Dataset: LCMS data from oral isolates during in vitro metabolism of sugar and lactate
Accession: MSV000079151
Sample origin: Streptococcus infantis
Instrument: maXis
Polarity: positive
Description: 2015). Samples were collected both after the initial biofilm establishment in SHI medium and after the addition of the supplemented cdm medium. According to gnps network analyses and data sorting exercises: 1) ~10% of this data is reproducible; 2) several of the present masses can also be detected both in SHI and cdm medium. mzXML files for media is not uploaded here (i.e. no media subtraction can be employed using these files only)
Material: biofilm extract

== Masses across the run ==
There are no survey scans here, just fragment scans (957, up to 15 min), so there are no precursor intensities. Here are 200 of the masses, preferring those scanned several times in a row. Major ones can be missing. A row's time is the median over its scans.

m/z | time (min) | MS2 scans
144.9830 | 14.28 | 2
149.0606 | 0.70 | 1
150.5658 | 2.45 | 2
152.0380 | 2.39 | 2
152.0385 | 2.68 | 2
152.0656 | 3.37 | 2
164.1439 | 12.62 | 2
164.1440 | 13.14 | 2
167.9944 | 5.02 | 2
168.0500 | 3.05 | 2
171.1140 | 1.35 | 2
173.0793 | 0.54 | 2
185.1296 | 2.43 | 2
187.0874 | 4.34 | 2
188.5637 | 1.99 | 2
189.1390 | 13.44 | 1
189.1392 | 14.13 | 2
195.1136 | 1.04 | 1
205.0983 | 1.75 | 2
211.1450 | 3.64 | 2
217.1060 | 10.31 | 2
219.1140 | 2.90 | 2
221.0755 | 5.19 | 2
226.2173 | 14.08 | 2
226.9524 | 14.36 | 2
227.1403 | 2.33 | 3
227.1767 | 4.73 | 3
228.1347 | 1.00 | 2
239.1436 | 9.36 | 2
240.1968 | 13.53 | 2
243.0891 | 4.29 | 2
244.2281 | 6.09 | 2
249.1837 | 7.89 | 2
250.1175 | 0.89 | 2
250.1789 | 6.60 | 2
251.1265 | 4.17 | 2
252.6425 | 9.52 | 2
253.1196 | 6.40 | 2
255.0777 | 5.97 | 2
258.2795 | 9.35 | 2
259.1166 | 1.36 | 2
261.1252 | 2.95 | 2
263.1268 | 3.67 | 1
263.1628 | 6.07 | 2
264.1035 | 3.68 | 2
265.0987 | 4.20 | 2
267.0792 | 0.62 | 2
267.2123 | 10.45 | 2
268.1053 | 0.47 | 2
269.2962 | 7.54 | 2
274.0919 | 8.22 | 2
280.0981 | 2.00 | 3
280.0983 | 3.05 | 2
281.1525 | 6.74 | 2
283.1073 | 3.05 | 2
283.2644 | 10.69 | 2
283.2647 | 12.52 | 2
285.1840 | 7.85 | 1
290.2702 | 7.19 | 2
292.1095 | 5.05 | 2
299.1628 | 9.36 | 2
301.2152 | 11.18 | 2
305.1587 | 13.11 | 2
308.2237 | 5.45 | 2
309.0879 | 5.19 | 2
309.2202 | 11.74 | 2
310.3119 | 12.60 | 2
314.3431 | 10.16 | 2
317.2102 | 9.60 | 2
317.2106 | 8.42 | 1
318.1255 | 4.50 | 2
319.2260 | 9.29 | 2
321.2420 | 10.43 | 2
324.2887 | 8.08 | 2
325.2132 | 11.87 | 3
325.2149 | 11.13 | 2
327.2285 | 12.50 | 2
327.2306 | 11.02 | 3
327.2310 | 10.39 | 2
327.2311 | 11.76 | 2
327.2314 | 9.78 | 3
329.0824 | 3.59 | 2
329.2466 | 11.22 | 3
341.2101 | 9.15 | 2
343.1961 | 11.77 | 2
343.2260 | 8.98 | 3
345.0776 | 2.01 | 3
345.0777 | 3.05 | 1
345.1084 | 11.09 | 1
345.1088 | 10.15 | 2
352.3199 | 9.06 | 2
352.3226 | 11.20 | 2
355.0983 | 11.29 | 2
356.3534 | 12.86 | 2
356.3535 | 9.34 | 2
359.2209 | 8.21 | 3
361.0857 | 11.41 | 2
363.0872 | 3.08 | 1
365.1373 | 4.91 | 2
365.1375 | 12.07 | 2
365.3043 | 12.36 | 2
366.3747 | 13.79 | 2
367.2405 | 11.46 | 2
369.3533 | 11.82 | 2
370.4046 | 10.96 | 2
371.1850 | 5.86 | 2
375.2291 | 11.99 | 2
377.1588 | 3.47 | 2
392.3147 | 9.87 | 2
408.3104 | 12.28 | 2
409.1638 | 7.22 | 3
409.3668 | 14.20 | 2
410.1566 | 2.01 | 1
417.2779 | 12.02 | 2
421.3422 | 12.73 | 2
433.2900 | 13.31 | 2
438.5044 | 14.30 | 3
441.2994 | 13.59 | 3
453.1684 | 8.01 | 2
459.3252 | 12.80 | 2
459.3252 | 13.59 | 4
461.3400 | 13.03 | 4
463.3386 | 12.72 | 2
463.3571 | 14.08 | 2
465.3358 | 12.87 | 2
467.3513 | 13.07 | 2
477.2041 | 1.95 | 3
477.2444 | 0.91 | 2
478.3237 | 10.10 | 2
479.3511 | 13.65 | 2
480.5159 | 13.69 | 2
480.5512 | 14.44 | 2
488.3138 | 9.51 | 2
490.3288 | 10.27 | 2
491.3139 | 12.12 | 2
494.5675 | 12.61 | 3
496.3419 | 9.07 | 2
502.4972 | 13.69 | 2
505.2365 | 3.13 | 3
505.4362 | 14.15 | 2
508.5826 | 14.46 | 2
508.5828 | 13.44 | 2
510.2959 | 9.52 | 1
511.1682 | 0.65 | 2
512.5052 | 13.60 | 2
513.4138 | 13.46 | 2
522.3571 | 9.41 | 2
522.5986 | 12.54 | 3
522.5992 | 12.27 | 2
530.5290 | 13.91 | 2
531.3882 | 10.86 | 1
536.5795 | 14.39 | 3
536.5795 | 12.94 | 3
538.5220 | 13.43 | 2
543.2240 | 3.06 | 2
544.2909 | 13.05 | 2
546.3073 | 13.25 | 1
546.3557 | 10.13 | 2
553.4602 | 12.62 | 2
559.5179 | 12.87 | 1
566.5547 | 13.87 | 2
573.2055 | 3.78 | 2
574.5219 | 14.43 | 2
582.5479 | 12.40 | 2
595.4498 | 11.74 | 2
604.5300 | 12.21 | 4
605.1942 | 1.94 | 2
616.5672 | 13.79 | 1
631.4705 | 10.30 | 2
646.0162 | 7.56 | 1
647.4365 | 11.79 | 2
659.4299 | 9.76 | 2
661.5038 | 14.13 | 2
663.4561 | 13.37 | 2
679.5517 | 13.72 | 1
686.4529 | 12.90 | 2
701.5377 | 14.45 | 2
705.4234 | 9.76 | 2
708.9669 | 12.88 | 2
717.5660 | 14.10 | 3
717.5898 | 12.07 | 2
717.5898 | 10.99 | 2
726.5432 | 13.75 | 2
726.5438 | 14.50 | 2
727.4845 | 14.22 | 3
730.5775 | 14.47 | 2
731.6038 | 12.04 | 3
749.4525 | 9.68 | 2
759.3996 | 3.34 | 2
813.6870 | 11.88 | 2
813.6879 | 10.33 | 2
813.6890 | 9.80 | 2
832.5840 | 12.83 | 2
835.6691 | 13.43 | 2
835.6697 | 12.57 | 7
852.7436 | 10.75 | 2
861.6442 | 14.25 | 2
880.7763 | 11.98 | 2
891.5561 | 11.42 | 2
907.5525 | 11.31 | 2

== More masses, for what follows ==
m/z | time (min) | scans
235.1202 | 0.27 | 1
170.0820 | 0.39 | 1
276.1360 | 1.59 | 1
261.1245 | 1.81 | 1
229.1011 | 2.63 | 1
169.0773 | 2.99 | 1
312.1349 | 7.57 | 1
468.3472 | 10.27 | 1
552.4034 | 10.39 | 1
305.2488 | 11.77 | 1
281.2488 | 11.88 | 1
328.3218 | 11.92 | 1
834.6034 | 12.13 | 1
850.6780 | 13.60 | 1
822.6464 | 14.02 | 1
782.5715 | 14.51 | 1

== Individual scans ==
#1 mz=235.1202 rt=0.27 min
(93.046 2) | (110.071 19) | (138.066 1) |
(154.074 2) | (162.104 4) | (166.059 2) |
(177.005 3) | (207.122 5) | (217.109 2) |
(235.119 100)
Likely Cyclo(his-pro), O=C1C(Cc2cnc[nH]2)N=C(O)C2CCCN12 (C11H14N4O2, [M+H]+). Confidence 0.82. Likely class: Carboxylic acids and derivatives.
Possible structures for C11H14N4O2 [M+H]+ (probability): 0.82 Cyclo(his-pro), O=C1C(Cc2cnc[nH]2)N=C(O)C2CCCN12 | 0.18 something else
Peak assignments: m/z 93.046 C5H5N2+ loss of C6H10N2O2 | m/z 110.071 C5H8N3+ histidine immonium | m/z 138.066 C6H8N3O+ loss of C5H7NO | m/z 166.059 C7H8N3O2+ loss of C4H7N | m/z 207.122 C10H15N4O+ loss of CO | m/z 217.109 C11H13N4O+ loss of H2O | m/z 235.119 precursor

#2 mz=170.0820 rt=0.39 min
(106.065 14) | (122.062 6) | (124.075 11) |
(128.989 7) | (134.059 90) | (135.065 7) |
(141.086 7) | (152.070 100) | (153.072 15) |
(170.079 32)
Likely pyridoxine, Cc1ncc(CO)c(CO)c1O (C8H11NO3, [M+H]+). This scan alone may not settle the call. Confidence 0.86.
Possible structures for C8H11NO3 [M+H]+ (probability): 0.86 pyridoxine, Cc1ncc(CO)c(CO)c1O | 0.14 something else
Peak assignments: m/z 106.065 C7H8N+ loss of CH2O2 + H2O | m/z 122.062 C7H8NO+ loss of CH4O2 | m/z 124.075 C7H10NO+ loss of CH2O2 | m/z 134.059 C8H8NO+ loss of 2 H2O | m/z 152.070 C8H10NO2+ loss of H2O | m/z 170.079 precursor

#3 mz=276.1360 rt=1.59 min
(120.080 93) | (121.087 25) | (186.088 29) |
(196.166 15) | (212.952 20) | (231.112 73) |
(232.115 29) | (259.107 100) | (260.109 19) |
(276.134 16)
Tentatively Cyclo(S-Phe-S-Gln), NC(=O)CCC1NC(=O)C(Cc2ccccc2)NC1=O or a related isomer (C14H17N3O3, [M+H]+). Confidence 0.59. Likely class: Carboxylic acids and derivatives. This scan alone may not settle the call.
Peak assignments: m/z 120.080 C8H10N+ loss of C6H8N2O3 | m/z 121.087 C5H13O3+ loss of C9H5N3 | m/z 186.088 C7H12N3O3+ loss of C7H6 | m/z 231.112 C13H15N2O2+ loss of CH3NO | m/z 259.107 C14H15N2O3+ loss of NH3 | m/z 276.134 precursor

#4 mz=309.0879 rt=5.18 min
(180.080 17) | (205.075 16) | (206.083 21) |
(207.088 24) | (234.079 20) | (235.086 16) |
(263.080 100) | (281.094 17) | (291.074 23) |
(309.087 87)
Likely Flazin, O=C(O)c1cc2c([nH]c3ccccc32)c(-c2ccc(CO)o2)n1 (C17H12N2O4, [M+H]+). Confidence 0.75.
Possible structures for C17H12N2O4 [M+H]+ (probability): 0.75 Flazin, O=C(O)c1cc2c([nH]c3ccccc32)c(-c2ccc(CO)o2)n1 | 0.25 something else
Peak assignments: m/z 180.080 C13H10N+ loss of C4H3NO4 | m/z 205.075 C14H9N2+ loss of C3H4O4 | m/z 235.086 C15H11N2O+ loss of C2H2O3 | m/z 263.080 C16H11N2O2+ loss of CH2O2 | m/z 281.094 C16H13N2O3+ loss of CO | m/z 291.074 C17H11N2O3+ loss of H2O | m/z 309.087 precursor

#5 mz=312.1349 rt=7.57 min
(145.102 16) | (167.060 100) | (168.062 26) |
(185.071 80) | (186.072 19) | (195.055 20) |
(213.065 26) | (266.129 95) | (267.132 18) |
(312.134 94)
[M+H]+ of C17H17N3O3; best candidate, uncertain: CC(C)C(NC(=O)c1cc2c(cn1)[nH]c1ccccc12)C(=O)O. Confidence 0.54.
Possible structures for C17H17N3O3 [M+H]+ (probability): 0.54 CC(C)C(NC(=O)c1cc2c(cn1)[nH]c1ccccc12)C(=O)O | 0.05 CC(C)C(NC(=O)c1nccc2c1[nH]c1ccccc12)C(=O)O (in silico) | 0.41 something else
Peak assignments: m/z 145.102 C11H13+ loss of C6H5N3O3 | m/z 167.060 C11H7N2+ loss of C6H11NO3 | m/z 185.071 C11H9N2O+ loss of C6H9NO2 | m/z 195.055 C12H7N2O+ loss of C5H11NO2 | m/z 213.065 C12H9N2O2+ loss of C5H9NO | m/z 266.129 C16H16N3O+ loss of CH2O2 | m/z 312.134 precursor

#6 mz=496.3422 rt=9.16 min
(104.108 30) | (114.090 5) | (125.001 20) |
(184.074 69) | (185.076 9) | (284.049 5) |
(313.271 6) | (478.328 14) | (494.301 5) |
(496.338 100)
LPC 16:0, C24H50NO7P, [M+H]+; lysophosphatidylcholine by its class-specific fragments.
Peak assignments: m/z 104.108 C5H14NO+ | m/z 114.090 C6H12NO+ | m/z 125.001 C2H6O4P+ | m/z 313.271 C19H37O3+ loss of C5H14NO4P | m/z 478.328 C24H49NO6P+ loss of H2O | m/z 496.338 precursor

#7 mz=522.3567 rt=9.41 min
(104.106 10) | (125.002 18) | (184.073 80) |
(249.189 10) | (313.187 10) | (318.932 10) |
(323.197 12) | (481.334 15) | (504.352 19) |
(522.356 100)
LPC 18:1, C26H52NO7P, [M+H]+; lysophosphatidylcholine by its class-specific fragments.
Peak assignments: m/z 104.106 C5H14NO+ | m/z 184.073 C5H15NO4P+ | m/z 323.197 C15H32O5P+ loss of C11H21NO2 | m/z 522.356 precursor

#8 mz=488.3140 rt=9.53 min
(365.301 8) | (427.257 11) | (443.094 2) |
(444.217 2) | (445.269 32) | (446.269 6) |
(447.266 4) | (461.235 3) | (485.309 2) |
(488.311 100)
Probably LPE O-18:1, C23H48NO6P, as [M+Na]+. Confidence 0.72.
Peak assignments: m/z 365.301 C21H42NaO3+ loss of C2H6NO3P | m/z 427.257 C21H41NaO5P+ loss of C2H7NO | m/z 445.269 C21H43NaO6P+ loss of C2H5N | m/z 488.311 precursor

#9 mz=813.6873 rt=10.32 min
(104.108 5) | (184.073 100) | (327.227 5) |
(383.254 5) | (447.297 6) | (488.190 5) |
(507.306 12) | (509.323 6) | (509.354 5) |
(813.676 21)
Level 3: SM 42:2;O2 | C47H93N2O6P | [M+H]+.
Peak assignments: m/z 104.108 C5H14NO+ | m/z 184.073 C5H15NO4P+ | m/z 813.676 precursor

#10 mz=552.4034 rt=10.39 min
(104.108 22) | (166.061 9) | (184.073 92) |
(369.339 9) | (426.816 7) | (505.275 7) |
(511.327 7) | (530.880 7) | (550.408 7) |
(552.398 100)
LPC 20:0, C28H58NO7P, [M+H]+; lysophosphatidylcholine by its class-specific fragments. Branching and the place of the chain on the backbone are not determined.
Peak assignments: m/z 104.108 C5H14NO+ | m/z 166.061 C5H13NO3P+ | m/z 184.073 C5H15NO4P+ | m/z 552.398 precursor

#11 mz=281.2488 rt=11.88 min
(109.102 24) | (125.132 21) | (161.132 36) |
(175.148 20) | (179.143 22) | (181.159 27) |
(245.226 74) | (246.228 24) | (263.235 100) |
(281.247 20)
Probably FA 18:2, C18H32O2, as [M+H]+. Confidence 0.80.
Peak assignments: m/z 109.102 C8H13+ loss of C10H20O2 | m/z 125.132 C9H17+ loss of C9H16O2 | m/z 179.143 C12H19O+ loss of C6H14O | m/z 181.159 C12H21O+ loss of C6H12O | m/z 245.226 C18H29+ loss of 2 H2O | m/z 263.235 C18H31O+ loss of H2O | m/z 281.247 precursor

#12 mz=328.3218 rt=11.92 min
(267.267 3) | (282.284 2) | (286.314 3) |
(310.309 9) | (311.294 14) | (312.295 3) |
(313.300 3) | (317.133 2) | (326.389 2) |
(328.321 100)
Tentatively NAE 18:0, CCCCCCCCCCCCCCCCCC(=O)NCCO or a related isomer (C20H41NO2, [M+H]+). Confidence 0.56.
Peak assignments: m/z 267.267 C18H35O+ loss of C2H7NO | m/z 310.309 C20H40NO+ loss of H2O | m/z 311.294 C20H39O2+ loss of NH3 | m/z 328.321 precursor

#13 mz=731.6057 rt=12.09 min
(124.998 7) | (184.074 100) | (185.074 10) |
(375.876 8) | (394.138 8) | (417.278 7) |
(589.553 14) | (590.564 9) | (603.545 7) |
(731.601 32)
SM 36:1;O2, C41H83N2O6P, [M+H]+; sphingomyelin by its class-specific fragments.
Peak assignments: m/z 417.278 C22H42O5P+ | m/z 590.564 C35H77NO3P+ loss of C6H7NO3 | m/z 731.601 precursor

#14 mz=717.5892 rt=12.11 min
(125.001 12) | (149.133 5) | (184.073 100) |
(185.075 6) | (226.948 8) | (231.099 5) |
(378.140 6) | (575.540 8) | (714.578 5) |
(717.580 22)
SM 35:1;O2, C40H81N2O6P, [M+H]+; sphingomyelin by its class-specific fragments.
Peak assignments: m/z 125.001 C2H6O4P+ | m/z 149.133 C11H17+ | m/z 184.073 C5H15NO4P+

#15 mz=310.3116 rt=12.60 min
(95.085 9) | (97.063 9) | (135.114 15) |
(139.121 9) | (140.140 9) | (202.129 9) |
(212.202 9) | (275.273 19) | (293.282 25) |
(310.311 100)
Tentatively the lipid FA 20:1 amide (C20H39NO, [M+H]+).

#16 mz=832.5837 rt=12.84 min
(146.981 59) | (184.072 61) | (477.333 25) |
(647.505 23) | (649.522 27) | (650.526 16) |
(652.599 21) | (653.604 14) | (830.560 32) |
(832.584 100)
Tentatively the lipid PC 40:7 (C48H82NO8P, [M+H]+). This scan alone may not settle the call. Confidence 0.66.
Peak assignments: m/z 184.072 C5H15NO4P+ | m/z 832.584 precursor

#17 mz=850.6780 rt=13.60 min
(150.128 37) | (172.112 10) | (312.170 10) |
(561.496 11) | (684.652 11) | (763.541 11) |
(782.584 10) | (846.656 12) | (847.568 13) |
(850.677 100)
Probably HexCer 42:1;O3, C48H93NO9, as [M+Na]+. This ion alone may not settle the call. Confidence 0.75.
Peak assignments: m/z 150.128 C10H16N+ | m/z 172.112 C12H14N+ | m/z 684.652 C42H86NO5+ loss of C6H7NaO4 | m/z 850.677 precursor

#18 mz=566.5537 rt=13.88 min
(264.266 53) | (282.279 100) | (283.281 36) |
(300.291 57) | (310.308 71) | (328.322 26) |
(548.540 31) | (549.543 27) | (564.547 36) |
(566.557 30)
Level 3: Cer 18:1;O2/18:0 | C36H71NO3 | [M+H]+. Double-bond positions are not determined.
Peak assignments: m/z 264.266 C18H34N+ | m/z 282.279 C18H36NO+ | m/z 300.291 C18H38NO2+ | m/z 310.308 C20H40NO+ | m/z 328.322 C20H42NO2+ | m/z 548.540 C36H70NO2+ loss of H2O

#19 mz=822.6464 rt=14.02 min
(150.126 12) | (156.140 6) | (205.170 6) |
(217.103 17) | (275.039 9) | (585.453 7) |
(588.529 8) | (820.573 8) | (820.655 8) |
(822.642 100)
Tentatively the lipid HexCer 40:1;O3 (C46H89NO9, [M+Na]+). This ion alone may not settle the call. Confidence 0.66.
Peak assignments: m/z 217.103 C8H18NaO5+ | m/z 822.642 precursor

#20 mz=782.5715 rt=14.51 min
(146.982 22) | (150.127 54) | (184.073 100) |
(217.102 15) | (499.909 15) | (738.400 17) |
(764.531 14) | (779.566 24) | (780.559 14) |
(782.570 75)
Probably PC 36:4, C44H80NO8P, as [M+H]+. Confidence 0.74.
Peak assignments: m/z 150.127 C10H16N+ | m/z 217.102 C17H13+ | m/z 782.570 precursor

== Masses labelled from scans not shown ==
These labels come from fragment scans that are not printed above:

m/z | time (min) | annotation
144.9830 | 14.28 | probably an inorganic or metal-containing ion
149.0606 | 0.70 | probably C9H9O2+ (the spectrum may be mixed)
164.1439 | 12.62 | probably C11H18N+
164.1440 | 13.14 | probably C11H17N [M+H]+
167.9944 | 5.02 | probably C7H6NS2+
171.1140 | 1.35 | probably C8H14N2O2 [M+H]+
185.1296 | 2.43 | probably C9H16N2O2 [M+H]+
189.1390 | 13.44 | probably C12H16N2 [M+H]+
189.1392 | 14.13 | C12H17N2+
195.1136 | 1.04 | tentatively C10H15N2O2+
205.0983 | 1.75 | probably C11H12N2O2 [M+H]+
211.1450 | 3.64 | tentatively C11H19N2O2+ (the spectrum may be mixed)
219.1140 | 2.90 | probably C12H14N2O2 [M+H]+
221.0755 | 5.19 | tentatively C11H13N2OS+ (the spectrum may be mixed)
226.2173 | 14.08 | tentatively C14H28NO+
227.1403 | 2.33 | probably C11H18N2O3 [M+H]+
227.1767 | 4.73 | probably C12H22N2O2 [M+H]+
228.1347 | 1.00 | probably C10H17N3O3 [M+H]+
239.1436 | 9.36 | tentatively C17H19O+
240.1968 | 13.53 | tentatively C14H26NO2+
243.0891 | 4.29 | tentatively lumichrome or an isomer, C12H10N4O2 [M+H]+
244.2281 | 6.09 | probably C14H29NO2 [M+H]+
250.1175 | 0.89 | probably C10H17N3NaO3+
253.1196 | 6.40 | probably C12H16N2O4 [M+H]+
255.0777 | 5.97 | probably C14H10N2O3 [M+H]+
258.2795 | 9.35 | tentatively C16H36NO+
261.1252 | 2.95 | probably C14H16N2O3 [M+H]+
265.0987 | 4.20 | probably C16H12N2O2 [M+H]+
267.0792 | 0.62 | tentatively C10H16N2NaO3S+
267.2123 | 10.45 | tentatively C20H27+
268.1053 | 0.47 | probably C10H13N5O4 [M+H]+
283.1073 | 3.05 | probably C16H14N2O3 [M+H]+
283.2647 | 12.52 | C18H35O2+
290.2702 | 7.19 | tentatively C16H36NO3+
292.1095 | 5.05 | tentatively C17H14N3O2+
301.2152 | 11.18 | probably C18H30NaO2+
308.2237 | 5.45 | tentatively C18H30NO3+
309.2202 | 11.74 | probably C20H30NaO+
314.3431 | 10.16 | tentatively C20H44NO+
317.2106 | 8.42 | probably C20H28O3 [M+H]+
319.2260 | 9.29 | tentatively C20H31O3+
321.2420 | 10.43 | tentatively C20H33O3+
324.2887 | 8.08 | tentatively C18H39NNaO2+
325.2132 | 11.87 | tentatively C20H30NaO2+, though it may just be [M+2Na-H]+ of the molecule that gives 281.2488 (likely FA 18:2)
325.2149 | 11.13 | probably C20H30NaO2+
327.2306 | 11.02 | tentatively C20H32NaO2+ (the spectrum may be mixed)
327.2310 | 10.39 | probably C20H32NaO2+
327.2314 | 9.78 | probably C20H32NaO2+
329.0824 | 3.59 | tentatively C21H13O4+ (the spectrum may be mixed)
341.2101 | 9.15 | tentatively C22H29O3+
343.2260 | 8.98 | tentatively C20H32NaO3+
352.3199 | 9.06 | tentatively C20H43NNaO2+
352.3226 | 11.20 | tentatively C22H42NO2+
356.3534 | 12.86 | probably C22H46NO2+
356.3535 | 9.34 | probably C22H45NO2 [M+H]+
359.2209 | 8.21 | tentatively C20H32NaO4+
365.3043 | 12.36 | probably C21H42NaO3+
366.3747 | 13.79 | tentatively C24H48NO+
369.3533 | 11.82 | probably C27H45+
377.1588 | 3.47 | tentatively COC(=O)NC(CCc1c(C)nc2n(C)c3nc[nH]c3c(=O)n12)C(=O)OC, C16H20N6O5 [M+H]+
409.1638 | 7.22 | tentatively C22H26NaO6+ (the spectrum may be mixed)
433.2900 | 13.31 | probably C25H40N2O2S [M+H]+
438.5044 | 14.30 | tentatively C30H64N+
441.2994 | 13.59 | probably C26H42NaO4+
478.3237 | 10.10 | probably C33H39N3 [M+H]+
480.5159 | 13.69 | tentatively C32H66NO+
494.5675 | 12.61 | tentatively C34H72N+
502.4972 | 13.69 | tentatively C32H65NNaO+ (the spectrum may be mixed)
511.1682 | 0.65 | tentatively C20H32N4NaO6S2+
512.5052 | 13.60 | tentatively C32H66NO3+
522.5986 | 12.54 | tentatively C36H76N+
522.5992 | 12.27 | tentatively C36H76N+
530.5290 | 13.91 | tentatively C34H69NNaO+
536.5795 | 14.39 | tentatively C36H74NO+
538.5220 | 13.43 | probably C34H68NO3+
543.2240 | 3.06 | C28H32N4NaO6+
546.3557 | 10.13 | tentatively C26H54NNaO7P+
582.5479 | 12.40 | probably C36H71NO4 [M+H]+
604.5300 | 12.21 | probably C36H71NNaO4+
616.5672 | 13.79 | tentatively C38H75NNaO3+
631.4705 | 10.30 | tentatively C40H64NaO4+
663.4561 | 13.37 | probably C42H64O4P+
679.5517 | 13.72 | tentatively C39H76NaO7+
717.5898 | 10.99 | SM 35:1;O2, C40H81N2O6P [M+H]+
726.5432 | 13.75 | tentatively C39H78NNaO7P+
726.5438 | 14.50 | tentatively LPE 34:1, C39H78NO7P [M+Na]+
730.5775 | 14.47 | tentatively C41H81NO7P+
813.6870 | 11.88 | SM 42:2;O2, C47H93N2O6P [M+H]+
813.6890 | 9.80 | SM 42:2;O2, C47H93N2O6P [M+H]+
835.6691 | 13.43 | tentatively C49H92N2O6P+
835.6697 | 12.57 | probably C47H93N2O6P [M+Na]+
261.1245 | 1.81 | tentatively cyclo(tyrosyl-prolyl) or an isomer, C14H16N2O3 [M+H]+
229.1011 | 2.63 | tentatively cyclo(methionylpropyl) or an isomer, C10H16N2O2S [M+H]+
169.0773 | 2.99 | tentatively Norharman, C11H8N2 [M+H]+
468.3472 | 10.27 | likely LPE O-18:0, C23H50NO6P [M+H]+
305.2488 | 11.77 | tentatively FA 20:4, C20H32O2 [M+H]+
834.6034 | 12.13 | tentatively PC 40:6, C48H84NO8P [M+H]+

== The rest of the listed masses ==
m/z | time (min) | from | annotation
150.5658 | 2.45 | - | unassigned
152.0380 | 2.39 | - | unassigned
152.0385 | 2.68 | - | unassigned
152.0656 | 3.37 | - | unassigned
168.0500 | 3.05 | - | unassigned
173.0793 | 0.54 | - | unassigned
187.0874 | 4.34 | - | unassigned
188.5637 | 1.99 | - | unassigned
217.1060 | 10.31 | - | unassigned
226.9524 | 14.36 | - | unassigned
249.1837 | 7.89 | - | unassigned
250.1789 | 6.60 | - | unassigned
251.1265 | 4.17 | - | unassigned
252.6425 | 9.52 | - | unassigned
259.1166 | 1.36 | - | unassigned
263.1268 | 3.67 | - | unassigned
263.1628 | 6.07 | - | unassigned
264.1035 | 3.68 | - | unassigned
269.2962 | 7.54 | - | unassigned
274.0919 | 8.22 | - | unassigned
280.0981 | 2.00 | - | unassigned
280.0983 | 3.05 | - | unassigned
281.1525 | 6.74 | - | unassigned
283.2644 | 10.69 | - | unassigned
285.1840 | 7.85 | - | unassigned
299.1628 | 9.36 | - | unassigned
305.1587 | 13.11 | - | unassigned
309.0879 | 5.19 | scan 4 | likely Flazin, C17H12N2O4 [M+H]+
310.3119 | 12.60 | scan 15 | tentatively FA 20:1 amide, C20H39NO [M+H]+
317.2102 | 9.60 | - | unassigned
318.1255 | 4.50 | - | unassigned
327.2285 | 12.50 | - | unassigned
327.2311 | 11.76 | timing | probably [M+Na]+ of the molecule that gives 305.2488 (tentatively FA 20:4)
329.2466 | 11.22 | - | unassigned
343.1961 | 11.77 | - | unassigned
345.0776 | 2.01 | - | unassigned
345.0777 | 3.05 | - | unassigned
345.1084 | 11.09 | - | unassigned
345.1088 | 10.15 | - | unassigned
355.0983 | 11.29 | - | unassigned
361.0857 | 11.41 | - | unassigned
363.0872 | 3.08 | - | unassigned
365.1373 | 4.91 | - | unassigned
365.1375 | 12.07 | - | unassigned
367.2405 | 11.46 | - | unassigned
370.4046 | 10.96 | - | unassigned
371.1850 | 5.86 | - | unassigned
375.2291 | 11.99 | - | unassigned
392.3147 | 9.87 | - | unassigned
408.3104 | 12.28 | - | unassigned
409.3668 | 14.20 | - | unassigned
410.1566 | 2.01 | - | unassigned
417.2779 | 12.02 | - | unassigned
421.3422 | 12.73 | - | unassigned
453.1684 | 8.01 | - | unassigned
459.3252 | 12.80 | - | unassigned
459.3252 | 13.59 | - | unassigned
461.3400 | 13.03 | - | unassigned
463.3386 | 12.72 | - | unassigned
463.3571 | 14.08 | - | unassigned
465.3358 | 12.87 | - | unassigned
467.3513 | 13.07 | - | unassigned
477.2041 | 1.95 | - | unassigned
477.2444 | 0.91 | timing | probably [2M+Na]+ of the molecule that gives 228.1347 (C10H17N3O3)
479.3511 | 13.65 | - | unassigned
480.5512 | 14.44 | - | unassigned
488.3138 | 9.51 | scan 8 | likely LPE O-18:1, C23H48NO6P [M+Na]+
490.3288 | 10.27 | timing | probably [M+Na]+ of the molecule that gives 468.3472 (likely LPE O-18:0)
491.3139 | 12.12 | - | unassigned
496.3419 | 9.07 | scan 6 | LPC 16:0, C24H50NO7P [M+H]+
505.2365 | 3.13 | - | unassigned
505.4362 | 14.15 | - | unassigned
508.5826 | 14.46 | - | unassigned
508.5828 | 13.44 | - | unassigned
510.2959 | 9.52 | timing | probably [M+2Na-H]+ of the molecule that gives 488.3138 (likely LPE O-18:1)
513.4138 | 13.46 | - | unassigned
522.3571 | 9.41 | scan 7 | LPC 18:1, C26H52NO7P [M+H]+
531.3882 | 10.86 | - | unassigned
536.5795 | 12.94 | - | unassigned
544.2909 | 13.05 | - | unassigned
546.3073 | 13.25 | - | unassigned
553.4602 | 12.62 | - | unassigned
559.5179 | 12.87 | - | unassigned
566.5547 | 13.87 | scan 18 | Cer 18:1;O2/18:0, C36H71NO3 [M+H]+
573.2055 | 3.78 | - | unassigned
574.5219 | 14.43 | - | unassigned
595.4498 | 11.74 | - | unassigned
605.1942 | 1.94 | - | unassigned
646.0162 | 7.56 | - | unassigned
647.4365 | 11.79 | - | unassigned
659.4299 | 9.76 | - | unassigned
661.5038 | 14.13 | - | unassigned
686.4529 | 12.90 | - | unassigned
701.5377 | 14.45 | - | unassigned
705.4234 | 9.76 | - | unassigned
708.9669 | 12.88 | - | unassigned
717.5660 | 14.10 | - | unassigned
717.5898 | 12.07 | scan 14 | SM 35:1;O2, C40H81N2O6P [M+H]+
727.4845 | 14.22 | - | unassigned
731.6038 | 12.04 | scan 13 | SM 36:1;O2, C41H83N2O6P [M+H]+
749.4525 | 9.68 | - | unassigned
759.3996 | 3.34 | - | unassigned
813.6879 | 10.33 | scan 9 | SM 42:2;O2, C47H93N2O6P [M+H]+
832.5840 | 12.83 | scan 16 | tentatively PC 40:7, C48H82NO8P [M+H]+
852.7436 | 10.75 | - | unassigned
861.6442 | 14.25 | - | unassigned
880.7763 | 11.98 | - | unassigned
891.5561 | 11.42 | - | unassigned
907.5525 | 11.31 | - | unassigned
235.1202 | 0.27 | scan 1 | likely Cyclo(his-pro), C11H14N4O2 [M+H]+
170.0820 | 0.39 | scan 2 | likely pyridoxine, C8H11NO3 [M+H]+
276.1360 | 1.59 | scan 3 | tentatively Cyclo(S-Phe-S-Gln) or an isomer, C14H17N3O3 [M+H]+
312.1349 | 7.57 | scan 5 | tentatively CC(C)C(NC(=O)c1cc2c(cn1)[nH]c1ccccc12)C(=O)O, C17H17N3O3 [M+H]+
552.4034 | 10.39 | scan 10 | LPC 20:0, C28H58NO7P [M+H]+
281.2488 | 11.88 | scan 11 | likely FA 18:2, C18H32O2 [M+H]+
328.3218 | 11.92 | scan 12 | tentatively NAE 18:0 or an isomer, C20H41NO2 [M+H]+
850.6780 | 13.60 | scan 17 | likely HexCer 42:1;O3, C48H93NO9 [M+Na]+
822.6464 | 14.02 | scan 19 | tentatively HexCer 40:1;O3, C46H89NO9 [M+Na]+
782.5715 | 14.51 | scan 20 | likely PC 36:4, C44H80NO8P [M+H]+

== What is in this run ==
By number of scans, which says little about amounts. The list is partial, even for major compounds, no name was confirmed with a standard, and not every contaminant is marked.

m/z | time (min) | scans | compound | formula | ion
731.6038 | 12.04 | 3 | SM 36:1;O2 | C41H83N2O6P | [M+H]+
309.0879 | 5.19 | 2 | likely Flazin | C17H12N2O4 | [M+H]+
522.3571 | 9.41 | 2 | LPC 18:1 | C26H52NO7P | [M+H]+
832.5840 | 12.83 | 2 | tentatively PC 40:7 | C48H82NO8P | [M+H]+
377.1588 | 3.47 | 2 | tentatively COC(=O)NC(CCc1c(C)nc2n(C)c3nc[nH]c3c(=O)n12)C(=O)OC | C16H20N6O5 | [M+H]+
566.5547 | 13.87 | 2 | Cer 18:1;O2/18:0 | C36H71NO3 | [M+H]+
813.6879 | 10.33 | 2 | SM 42:2;O2 | C47H93N2O6P | [M+H]+
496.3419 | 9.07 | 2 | LPC 16:0 | C24H50NO7P | [M+H]+
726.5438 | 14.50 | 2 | tentatively LPE 34:1 | C39H78NO7P | [M+Na]+
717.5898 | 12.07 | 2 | SM 35:1;O2 | C40H81N2O6P | [M+H]+
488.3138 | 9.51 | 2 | likely LPE O-18:1 | C23H48NO6P | [M+Na]+
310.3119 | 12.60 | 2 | tentatively FA 20:1 amide | C20H39NO | [M+H]+
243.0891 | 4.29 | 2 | tentatively lumichrome or an isomer | C12H10N4O2 | [M+H]+
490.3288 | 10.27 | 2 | likely LPE O-18:0 | C23H50NO6P | probably [M+Na]+
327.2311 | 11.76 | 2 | tentatively FA 20:4 | C20H32O2 | probably [M+Na]+
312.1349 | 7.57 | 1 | tentatively CC(C)C(NC(=O)c1cc2c(cn1)[nH]c1ccccc12)C(=O)O | C17H17N3O3 | [M+H]+
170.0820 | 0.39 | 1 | likely pyridoxine | C8H11NO3 | [M+H]+
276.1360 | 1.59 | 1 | tentatively Cyclo(S-Phe-S-Gln) or an isomer | C14H17N3O3 | [M+H]+
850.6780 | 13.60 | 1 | likely HexCer 42:1;O3 | C48H93NO9 | [M+Na]+
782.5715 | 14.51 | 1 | likely PC 36:4 | C44H80NO8P | [M+H]+
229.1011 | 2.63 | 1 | tentatively cyclo(methionylpropyl) or an isomer | C10H16N2O2S | [M+H]+
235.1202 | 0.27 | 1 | likely Cyclo(his-pro) | C11H14N4O2 | [M+H]+
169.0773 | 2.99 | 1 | tentatively Norharman | C11H8N2 | [M+H]+
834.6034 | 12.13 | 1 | tentatively PC 40:6 | C48H84NO8P | [M+H]+
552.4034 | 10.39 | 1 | LPC 20:0 | C28H58NO7P | [M+H]+
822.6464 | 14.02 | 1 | tentatively HexCer 40:1;O3 | C46H89NO9 | [M+Na]+
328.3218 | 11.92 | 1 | tentatively NAE 18:0 or an isomer | C20H41NO2 | [M+H]+
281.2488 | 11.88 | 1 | likely FA 18:2 | C18H32O2 | [M+H]+
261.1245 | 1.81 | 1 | tentatively cyclo(tyrosyl-prolyl) or an isomer | C14H16N2O3 | [M+H]+